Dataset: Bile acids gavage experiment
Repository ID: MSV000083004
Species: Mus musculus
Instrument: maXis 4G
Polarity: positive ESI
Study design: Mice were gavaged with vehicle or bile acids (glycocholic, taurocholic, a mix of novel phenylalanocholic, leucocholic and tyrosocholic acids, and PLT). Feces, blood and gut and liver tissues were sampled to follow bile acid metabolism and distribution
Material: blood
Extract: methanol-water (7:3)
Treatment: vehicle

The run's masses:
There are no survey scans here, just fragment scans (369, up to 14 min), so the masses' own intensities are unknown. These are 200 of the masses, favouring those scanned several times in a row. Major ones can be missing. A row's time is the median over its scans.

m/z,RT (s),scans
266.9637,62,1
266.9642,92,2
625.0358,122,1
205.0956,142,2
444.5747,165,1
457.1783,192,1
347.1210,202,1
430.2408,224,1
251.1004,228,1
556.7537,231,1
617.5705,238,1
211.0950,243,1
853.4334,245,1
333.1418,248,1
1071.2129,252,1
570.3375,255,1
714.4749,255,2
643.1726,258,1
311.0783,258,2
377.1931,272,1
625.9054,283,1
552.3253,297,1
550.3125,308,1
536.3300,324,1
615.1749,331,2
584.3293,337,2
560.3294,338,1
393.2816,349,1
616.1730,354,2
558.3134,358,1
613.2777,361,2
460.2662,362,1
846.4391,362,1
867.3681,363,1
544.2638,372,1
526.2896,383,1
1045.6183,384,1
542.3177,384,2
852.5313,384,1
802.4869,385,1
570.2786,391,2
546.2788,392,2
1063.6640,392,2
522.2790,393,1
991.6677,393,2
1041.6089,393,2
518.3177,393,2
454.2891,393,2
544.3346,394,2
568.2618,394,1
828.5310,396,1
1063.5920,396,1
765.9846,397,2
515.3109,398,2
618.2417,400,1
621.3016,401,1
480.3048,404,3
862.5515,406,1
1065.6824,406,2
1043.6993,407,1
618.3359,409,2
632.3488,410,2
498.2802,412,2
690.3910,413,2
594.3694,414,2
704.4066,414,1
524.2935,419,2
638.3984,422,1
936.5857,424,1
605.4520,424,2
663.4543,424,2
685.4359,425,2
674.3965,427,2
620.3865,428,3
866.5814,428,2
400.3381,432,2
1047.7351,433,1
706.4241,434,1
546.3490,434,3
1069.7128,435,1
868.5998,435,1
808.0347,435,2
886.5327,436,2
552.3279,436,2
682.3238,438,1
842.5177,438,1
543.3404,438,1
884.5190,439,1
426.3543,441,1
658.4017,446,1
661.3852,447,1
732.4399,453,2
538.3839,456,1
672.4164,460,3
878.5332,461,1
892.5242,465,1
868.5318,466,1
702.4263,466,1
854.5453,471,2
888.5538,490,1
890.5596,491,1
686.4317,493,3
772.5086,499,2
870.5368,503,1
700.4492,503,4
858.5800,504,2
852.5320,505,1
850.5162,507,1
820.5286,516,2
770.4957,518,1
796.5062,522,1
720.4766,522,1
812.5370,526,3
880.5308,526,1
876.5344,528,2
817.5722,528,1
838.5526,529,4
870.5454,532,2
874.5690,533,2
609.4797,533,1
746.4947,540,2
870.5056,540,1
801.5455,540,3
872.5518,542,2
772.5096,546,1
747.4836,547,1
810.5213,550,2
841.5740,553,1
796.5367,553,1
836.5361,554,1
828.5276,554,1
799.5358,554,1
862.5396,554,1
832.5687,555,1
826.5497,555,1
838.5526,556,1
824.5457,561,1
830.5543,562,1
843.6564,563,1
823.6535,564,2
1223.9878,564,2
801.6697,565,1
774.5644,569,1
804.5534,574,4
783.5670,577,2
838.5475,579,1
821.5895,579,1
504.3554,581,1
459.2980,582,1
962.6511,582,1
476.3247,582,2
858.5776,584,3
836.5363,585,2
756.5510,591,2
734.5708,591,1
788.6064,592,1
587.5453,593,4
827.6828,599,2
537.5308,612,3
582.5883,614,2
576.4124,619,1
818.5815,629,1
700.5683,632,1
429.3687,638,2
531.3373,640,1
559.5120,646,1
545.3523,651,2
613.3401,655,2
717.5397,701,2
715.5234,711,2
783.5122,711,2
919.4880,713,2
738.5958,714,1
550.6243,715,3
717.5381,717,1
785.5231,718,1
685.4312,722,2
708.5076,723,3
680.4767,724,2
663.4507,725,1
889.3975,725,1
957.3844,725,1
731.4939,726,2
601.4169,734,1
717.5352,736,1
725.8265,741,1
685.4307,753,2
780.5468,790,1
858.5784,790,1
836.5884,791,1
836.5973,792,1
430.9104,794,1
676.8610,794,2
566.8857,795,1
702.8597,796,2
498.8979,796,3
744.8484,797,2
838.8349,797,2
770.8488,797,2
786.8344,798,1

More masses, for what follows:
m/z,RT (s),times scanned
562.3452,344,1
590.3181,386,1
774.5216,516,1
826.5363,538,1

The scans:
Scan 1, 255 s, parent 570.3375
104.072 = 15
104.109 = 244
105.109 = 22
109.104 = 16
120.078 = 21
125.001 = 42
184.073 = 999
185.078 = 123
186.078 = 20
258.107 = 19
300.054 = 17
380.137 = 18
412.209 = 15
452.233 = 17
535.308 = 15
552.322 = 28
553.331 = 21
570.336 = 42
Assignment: Tentatively the lipid LPC 18:1;O3 (C26H52NO10P, [M+H]+). This scan alone may not settle the call. Estimated probability 0.89.
Fragment ions:
m/z 125.001 C2H6O4P+
m/z 570.336 C26H53NO10P+ (precursor)

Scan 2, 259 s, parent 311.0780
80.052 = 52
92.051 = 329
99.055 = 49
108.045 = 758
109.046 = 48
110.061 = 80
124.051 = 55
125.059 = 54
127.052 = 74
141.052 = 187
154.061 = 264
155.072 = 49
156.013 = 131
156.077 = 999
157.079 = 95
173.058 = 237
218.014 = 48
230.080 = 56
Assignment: C12H14N4O4S, seen as [M+H]+. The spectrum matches Sulfadimethoxine, COc1cc(NS(=O)(=O)c2ccc(N)cc2)nc(OC)n1 (MSI level 2). A positional isomer or stereoisomer could give the same spectrum.
Fragment ions:
m/z 92.051 C6H6N+ (piece *c1ccc(N)cc1)
m/z 99.055 C4H7N2O+
m/z 108.045 C6H6NO+
m/z 124.051 C5H6N3O+
m/z 125.059 C7H9O2+
m/z 127.052 C5H7N2O2+
m/z 154.061 C6H8N3O2+ (piece *Nc1cc(OC)nc(OC)n1)
m/z 155.072 C8H11O3+
m/z 156.013 C6H6NO2S+ (piece *S(=O)(=O)c1ccc(N)cc1)
m/z 156.077 C6H10N3O2+ (piece *Nc1cc(OC)nc(OC)n1)
m/z 173.058 C9H7N3O+•

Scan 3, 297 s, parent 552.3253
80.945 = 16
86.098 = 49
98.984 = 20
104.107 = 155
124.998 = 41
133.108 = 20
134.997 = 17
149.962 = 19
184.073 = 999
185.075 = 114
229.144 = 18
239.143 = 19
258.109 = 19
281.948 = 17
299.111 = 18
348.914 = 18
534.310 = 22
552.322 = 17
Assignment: Tentatively the lipid LPC 18:2;O2 (C26H50NO9P, [M+H]+). Estimated probability 0.87.
Fragment ions:
m/z 104.107 C5H14NO+

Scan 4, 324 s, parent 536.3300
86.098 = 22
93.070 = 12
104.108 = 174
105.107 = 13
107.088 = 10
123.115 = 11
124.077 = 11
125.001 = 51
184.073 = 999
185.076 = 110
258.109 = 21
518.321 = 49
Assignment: Tentatively the lipid LPC 18:2;O (C26H50NO8P, [M+H]+). Estimated probability 0.93.
Fragment ions:
m/z 125.001 C2H6O4P+

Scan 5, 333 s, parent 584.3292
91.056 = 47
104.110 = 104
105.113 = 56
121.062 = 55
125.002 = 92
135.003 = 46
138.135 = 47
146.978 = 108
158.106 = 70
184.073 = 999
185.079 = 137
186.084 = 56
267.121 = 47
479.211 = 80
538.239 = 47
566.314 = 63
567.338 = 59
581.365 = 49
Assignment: Likely the lipid PC 22:5 (C30H50NO8P, [M+H]+). Estimated probability 0.77.
Fragment ions:
m/z 91.056 C7H7+
m/z 267.121 C14H19O5+

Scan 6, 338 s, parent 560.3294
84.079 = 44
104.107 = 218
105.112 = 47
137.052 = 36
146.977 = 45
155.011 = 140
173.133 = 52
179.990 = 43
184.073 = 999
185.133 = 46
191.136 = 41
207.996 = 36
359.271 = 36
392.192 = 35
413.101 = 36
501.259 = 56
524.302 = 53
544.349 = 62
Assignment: Tentatively the lipid LPC 20:4;O (C28H50NO8P, [M+H]+). Estimated probability 0.51.
Fragment ions:
m/z 104.107 C5H14NO+
m/z 155.011 C3H8O5P+
m/z 173.133 C13H17+
m/z 185.133 C14H17+
m/z 501.259 C25H42O8P+ loss of C3H9N

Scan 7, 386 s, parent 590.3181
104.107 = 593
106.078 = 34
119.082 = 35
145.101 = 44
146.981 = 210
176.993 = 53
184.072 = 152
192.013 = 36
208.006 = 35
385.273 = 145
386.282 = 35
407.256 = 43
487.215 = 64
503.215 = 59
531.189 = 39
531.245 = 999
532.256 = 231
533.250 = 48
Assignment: Tentatively the lipid LPC 22:6 (C30H50NO7P, [M+Na]+). Estimated probability 0.61.
Fragment ions:
m/z 104.107 C5H14NO+
m/z 145.101 C11H13+
m/z 146.981 C2H5NaO4P+
m/z 176.993 C3H7NaO5P+
m/z 503.215 C25H37NaO7P+ loss of C5H13N
m/z 531.245 C27H41NaO7P+ loss of C3H9N
m/z 532.256 C27H42NaO7P+•

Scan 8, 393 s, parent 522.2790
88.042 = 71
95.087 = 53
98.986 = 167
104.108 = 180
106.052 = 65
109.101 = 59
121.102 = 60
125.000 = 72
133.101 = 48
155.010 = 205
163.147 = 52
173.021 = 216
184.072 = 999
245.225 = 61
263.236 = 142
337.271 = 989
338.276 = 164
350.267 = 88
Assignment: Tentatively the lipid LPS 18:2 (C24H44NO9P, [M+H]+). Estimated probability 0.69.
Fragment ions:
m/z 95.087 C7H11+
m/z 104.108 C5H14NO+
m/z 109.101 C8H13+
m/z 121.102 C9H13+
m/z 125.000 C2H6O4P+
m/z 133.101 C10H13+
m/z 155.010 C3H8O5P+
m/z 163.147 C12H19+
m/z 173.021 C3H10O6P+
m/z 245.225 C18H29+
m/z 263.236 C18H31O+

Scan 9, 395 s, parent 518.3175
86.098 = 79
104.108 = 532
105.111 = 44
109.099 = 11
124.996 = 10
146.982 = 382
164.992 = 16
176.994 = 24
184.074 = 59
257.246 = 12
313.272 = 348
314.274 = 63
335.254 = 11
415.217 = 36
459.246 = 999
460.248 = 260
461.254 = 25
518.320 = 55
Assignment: C24H50NO7P, seen as [M+Na]+: LPC 16:0. The spectrum gives chain length, not branching or attachment site.
Fragment ions:
m/z 104.108 C5H14NO+
m/z 146.982 C2H5NaO4P+
m/z 176.994 C3H7NaO5P+
m/z 313.272 C19H37O3+
m/z 459.246 C21H41NaO7P+ loss of C3H9N
m/z 518.320 C24H50NNaO7P+ (precursor)

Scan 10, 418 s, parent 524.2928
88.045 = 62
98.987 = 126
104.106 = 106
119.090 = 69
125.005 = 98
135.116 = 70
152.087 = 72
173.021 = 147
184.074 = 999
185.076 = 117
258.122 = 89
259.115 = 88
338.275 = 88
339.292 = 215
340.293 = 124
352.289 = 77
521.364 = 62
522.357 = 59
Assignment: [M+H]+ of LPS 18:1, C24H46NO9P. Estimated probability 0.93.
Fragment ions:
m/z 104.106 C5H14NO+
m/z 173.021 C3H10O6P+
m/z 339.292 C21H39O3+

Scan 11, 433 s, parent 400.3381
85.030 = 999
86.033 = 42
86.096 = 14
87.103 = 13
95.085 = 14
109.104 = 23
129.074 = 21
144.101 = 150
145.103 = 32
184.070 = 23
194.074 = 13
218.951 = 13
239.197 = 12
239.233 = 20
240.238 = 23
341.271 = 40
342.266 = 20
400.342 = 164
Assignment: [M+H]+ of CAR 16:0, C23H45NO4 (rule-based lipid annotation). Branching and the place of the chain on the backbone are not determined.
Fragment ions:
m/z 144.101 C7H14NO2+
m/z 400.342 C23H46NO4+ (precursor)

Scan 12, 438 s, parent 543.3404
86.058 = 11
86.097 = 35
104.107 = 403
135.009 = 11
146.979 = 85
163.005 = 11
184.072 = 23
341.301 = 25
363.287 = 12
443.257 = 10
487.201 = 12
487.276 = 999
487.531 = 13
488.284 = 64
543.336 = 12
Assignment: Tentatively the lipid LPS 18:0 (C24H48NO9P, [M+NH4]+). Another ion of the same compound would help confirm this. Estimated probability 0.69.
Fragment ions:
m/z 104.107 C5H14NO+
m/z 487.276 C20H44N2O9P+ loss of C4H8
m/z 543.336 C24H52N2O9P+ (precursor)

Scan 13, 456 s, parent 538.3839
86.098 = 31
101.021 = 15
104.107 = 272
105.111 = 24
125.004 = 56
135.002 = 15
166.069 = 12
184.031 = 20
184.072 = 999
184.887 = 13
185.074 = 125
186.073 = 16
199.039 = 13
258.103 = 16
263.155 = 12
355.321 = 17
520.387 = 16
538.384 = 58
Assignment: [M+H]+ of LPC 19:0, C27H56NO7P (rule-based lipid annotation). The spectrum gives chain length, not branching or attachment site.
Fragment ions:
m/z 104.107 C5H14NO+
m/z 538.384 C27H57NO7P+ (precursor)

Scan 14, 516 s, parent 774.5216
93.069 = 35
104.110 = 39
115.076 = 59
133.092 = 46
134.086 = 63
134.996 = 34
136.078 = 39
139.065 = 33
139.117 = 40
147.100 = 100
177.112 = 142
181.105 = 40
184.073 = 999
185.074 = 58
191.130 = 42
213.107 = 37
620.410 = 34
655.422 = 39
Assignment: Likely the lipid PS 35:2 (C41H76NO10P, [M+H]+). Estimated probability 0.75.
Fragment ions:
m/z 115.076 C6H11O2+
m/z 191.130 C9H19O4+

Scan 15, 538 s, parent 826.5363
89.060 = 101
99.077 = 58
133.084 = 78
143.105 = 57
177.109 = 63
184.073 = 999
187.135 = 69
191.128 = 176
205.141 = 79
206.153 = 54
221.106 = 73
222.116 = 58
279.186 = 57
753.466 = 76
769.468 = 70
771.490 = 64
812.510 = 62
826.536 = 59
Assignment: Lipid: PC 40:10 (C48H76NO8P, [M+H]+).
Fragment ions:
m/z 191.128 C9H19O4+
m/z 206.153 C13H20NO+
m/z 826.536 C48H77NO8P+ (precursor)

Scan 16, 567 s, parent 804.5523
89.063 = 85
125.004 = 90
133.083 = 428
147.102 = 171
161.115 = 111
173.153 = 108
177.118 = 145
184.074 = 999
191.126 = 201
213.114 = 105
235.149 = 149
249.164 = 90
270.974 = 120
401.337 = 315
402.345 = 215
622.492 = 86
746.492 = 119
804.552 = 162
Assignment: Level 3: PC 38:7 | C46H78NO8P | [M+H]+.
Fragment ions:
m/z 147.102 C7H15O3+
m/z 173.153 C10H21O2+
m/z 235.149 C18H19+
m/z 249.164 C19H21+
m/z 746.492 C43H71O8P+•
m/z 804.552 C46H79NO8P+ (precursor)

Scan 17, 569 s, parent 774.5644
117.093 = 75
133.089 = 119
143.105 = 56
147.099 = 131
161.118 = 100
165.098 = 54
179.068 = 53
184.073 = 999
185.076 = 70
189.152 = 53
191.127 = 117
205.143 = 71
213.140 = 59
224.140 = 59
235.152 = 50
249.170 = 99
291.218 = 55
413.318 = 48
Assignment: Tentatively the lipid PC 34:2;O (C42H80NO9P, [M+H]+). This scan alone may not settle the call. Estimated probability 0.54.
Fragment ions:
m/z 133.089 C9H11N+•
m/z 161.118 C8H17O3+
m/z 191.127 C9H19O4+
m/z 205.143 C10H21O4+
m/z 224.140 C9H23NO3P+
m/z 249.170 C12H25O5+
m/z 291.218 C15H31O5+
m/z 413.318 C24H46O3P+

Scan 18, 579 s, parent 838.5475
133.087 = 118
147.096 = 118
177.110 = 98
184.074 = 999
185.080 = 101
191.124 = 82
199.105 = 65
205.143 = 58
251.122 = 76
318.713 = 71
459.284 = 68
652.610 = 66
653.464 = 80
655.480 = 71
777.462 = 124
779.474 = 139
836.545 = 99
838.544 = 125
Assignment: Tentatively the lipid PC 38:6;O2 (C46H80NO10P, [M+H]+). This scan alone may not settle the call. Estimated probability 0.58.
Fragment ions:
m/z 205.143 C10H21O4+

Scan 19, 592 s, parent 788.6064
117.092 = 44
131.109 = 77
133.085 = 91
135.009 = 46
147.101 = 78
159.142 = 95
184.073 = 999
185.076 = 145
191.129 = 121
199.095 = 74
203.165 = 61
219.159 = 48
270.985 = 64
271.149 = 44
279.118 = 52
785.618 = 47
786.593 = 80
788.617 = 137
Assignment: Tentatively the lipid PC 36:1 (C44H86NO8P, [M+H]+). Estimated probability 0.67.
Fragment ions:
m/z 117.092 C6H13O2+
m/z 147.101 C7H15O3+
m/z 191.129 C9H19O4+
m/z 199.095 C10H15O4+
m/z 203.165 C11H23O3+
m/z 219.159 C11H23O4+
m/z 271.149 C21H19+
m/z 788.617 C44H87NO8P+ (precursor)

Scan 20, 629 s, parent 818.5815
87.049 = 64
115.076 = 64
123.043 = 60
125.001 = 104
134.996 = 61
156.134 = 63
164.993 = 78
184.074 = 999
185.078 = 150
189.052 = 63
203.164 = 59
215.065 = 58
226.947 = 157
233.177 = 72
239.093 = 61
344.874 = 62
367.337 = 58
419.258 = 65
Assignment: Tentatively the lipid PC 36:2;O2 (C44H84NO10P, [M+H]+). Estimated probability 0.58.
Fragment ions:
m/z 115.076 C6H11O2+
m/z 125.001 C2H6O4P+
m/z 189.052 C4H14O6P+
m/z 203.164 C11H23O3+
m/z 226.947 C3H2NO9P+•
m/z 239.093 C12H15O5+
m/z 367.337 C27H43+

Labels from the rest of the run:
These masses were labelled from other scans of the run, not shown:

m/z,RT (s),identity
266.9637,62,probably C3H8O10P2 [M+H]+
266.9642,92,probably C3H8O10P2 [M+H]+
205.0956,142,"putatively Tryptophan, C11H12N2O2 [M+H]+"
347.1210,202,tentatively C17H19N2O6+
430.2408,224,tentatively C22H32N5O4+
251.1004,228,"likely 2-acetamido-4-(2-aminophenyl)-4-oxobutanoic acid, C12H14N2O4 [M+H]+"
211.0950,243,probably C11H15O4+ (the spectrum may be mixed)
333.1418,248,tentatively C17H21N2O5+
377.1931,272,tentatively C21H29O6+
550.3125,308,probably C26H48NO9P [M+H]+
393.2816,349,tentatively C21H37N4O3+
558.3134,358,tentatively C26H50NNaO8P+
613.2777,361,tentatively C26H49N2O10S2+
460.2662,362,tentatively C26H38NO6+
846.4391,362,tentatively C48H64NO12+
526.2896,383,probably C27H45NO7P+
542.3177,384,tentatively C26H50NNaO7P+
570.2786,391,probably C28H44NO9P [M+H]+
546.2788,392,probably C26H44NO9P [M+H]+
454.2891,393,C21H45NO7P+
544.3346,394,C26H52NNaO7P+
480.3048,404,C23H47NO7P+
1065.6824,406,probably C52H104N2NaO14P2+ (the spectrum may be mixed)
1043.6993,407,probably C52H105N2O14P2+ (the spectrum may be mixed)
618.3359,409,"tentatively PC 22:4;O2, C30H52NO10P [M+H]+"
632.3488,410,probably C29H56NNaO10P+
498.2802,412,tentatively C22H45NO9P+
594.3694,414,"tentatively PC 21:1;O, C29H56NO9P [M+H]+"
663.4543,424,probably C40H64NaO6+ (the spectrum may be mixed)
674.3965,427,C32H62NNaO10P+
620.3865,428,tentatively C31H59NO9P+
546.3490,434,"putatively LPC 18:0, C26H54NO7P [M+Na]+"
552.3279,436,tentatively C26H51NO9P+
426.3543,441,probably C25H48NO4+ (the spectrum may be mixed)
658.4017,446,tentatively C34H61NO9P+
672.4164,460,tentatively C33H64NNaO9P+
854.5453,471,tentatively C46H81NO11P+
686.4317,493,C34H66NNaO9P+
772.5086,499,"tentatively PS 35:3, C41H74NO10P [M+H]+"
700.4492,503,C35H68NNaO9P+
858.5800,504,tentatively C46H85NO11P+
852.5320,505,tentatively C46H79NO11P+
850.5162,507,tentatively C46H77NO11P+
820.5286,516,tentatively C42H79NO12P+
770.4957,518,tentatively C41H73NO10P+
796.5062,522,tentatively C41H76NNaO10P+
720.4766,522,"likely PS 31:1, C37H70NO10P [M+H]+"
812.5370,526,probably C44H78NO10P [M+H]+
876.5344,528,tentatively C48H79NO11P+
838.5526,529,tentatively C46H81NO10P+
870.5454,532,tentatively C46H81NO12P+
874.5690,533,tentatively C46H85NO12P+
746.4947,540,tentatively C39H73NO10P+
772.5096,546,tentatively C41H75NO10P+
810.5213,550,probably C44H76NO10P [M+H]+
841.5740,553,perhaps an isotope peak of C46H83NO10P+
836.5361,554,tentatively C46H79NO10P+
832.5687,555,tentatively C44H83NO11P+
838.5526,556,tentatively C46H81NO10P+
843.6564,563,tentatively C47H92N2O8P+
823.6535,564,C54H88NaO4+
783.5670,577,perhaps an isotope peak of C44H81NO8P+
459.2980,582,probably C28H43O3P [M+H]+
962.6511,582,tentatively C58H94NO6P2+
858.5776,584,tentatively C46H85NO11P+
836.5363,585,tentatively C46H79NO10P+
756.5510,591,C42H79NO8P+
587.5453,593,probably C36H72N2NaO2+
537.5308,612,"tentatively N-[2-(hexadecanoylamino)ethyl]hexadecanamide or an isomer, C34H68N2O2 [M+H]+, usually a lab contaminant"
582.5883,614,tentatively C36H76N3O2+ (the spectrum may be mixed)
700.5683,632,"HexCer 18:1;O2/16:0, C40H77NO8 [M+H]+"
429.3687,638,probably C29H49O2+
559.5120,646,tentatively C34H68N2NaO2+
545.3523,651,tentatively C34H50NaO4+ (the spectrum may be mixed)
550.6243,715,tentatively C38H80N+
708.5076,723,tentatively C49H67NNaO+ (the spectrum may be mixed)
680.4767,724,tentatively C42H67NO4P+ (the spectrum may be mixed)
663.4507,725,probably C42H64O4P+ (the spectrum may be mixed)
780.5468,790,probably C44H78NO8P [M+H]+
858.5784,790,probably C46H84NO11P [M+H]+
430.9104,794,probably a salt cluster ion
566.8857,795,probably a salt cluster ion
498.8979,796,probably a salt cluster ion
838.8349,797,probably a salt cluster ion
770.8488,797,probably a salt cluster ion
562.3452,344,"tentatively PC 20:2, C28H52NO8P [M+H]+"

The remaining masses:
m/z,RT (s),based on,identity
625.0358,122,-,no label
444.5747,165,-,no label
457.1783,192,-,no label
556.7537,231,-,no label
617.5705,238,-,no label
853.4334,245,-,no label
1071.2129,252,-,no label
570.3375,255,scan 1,"tentatively LPC 18:1;O3, C26H52NO10P [M+H]+"
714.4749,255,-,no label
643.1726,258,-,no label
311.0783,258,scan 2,"putatively Sulfadimethoxine, C12H14N4O4S [M+H]+, often an added standard"
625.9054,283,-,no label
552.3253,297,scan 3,"tentatively LPC 18:2;O2, C26H50NO9P [M+H]+"
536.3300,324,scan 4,"tentatively LPC 18:2;O, C26H50NO8P [M+H]+"
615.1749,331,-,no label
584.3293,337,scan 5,"likely PC 22:5, C30H50NO8P [M+H]+"
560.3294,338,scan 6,"tentatively LPC 20:4;O, C28H50NO8P [M+H]+"
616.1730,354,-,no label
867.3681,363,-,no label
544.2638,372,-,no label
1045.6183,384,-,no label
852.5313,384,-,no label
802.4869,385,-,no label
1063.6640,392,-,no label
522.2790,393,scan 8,"tentatively LPS 18:2, C24H44NO9P [M+H]+"
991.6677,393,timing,probably [2M+H]+ of the molecule that gives 518.3177 (putatively LPC 16:0)
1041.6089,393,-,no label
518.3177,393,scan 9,"putatively LPC 16:0, C24H50NO7P [M+Na]+"
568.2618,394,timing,probably [M+Na]+ of the molecule that gives 546.2788 (C26H44NO9P)
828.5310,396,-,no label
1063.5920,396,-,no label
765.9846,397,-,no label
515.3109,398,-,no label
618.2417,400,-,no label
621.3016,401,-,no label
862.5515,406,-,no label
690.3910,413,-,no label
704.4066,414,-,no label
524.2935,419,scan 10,"LPS 18:1, C24H46NO9P [M+H]+"
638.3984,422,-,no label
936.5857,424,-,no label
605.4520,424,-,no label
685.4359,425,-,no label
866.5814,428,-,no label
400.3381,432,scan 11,"CAR 16:0, C23H45NO4 [M+H]+"
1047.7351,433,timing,probably [2M+H]+ of the molecule that gives 546.3490 (putatively LPC 18:0)
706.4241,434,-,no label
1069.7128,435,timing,probably [2M+Na]+ of the molecule that gives 546.3490 (putatively LPC 18:0)
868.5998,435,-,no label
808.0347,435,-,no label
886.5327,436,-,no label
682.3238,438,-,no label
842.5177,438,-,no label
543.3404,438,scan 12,"tentatively LPS 18:0, C24H48NO9P [M+NH4]+"
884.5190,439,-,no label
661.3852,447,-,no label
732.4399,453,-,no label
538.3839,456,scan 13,"LPC 19:0, C27H56NO7P [M+H]+"
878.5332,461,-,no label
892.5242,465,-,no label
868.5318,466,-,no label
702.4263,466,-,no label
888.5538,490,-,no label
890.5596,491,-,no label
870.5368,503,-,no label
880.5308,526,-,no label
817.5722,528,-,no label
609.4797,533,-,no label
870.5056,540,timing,probably [M+2Na-H]+ of the molecule that gives 826.5363 (PC 40:10)
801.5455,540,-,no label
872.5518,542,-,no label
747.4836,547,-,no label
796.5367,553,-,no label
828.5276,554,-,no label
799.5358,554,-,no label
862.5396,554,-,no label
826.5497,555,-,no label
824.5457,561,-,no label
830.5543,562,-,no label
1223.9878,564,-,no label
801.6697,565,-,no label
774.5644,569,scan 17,"tentatively PC 34:2;O, C42H80NO9P [M+H]+"
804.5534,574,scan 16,"PC 38:7, C46H78NO8P [M+H]+"
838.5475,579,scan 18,"tentatively PC 38:6;O2, C46H80NO10P [M+H]+"
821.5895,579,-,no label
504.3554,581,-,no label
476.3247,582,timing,probably [M+NH4]+ of the molecule that gives 459.2980 (C28H43O3P)
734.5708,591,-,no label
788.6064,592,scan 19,"tentatively PC 36:1, C44H86NO8P [M+H]+"
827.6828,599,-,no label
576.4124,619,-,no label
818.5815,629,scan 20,"tentatively PC 36:2;O2, C44H84NO10P [M+H]+"
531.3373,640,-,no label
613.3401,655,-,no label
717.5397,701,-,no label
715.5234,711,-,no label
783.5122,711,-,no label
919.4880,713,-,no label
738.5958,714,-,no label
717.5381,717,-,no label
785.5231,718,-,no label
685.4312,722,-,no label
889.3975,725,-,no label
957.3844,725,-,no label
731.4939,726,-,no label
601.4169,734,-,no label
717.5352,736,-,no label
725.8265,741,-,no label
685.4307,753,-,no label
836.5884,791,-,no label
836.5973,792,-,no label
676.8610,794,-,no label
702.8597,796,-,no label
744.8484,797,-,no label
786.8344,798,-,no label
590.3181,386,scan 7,"tentatively LPC 22:6, C30H50NO7P [M+Na]+"
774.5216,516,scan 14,"likely PS 35:2, C41H76NO10P [M+H]+"
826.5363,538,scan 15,"PC 40:10, C48H76NO8P [M+H]+"

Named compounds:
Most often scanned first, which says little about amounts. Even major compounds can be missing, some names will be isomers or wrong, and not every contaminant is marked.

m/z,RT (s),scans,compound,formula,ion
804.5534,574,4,PC 38:7,C46H78NO8P,[M+H]+
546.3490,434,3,putatively LPC 18:0,C26H54NO7P,[M+Na]+
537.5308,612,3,"tentatively N-[2-(hexadecanoylamino)ethyl]hexadecanamide or an isomer, usually a lab contaminant",C34H68N2O2,[M+H]+
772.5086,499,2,tentatively PS 35:3,C41H74NO10P,[M+H]+
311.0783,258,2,"putatively Sulfadimethoxine, often an added standard",C12H14N4O4S,[M+H]+
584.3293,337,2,likely PC 22:5,C30H50NO8P,[M+H]+
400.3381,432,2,CAR 16:0,C23H45NO4,[M+H]+
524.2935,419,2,LPS 18:1,C24H46NO9P,[M+H]+
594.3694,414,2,tentatively PC 21:1;O,C29H56NO9P,[M+H]+
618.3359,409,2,tentatively PC 22:4;O2,C30H52NO10P,[M+H]+
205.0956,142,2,putatively Tryptophan,C11H12N2O2,[M+H]+
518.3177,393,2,putatively LPC 16:0,C24H50NO7P,[M+Na]+
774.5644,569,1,tentatively PC 34:2;O,C42H80NO9P,[M+H]+
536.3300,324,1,tentatively LPC 18:2;O,C26H50NO8P,[M+H]+
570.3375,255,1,tentatively LPC 18:1;O3,C26H52NO10P,[M+H]+
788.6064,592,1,tentatively PC 36:1,C44H86NO8P,[M+H]+
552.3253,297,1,tentatively LPC 18:2;O2,C26H50NO9P,[M+H]+
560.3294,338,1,tentatively LPC 20:4;O,C28H50NO8P,[M+H]+
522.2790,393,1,tentatively LPS 18:2,C24H44NO9P,[M+H]+
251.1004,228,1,likely 2-acetamido-4-(2-aminophenyl)-4-oxobutanoic acid,C12H14N2O4,[M+H]+
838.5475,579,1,tentatively PC 38:6;O2,C46H80NO10P,[M+H]+
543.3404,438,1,tentatively LPS 18:0,C24H48NO9P,[M+NH4]+
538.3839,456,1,LPC 19:0,C27H56NO7P,[M+H]+
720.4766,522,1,likely PS 31:1,C37H70NO10P,[M+H]+
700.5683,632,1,HexCer 18:1;O2/16:0,C40H77NO8,[M+H]+
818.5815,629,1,tentatively PC 36:2;O2,C44H84NO10P,[M+H]+
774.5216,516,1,likely PS 35:2,C41H76NO10P,[M+H]+
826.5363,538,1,PC 40:10,C48H76NO8P,[M+H]+
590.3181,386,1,tentatively LPC 22:6,C30H50NO7P,[M+Na]+
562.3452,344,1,tentatively PC 20:2,C28H52NO8P,[M+H]+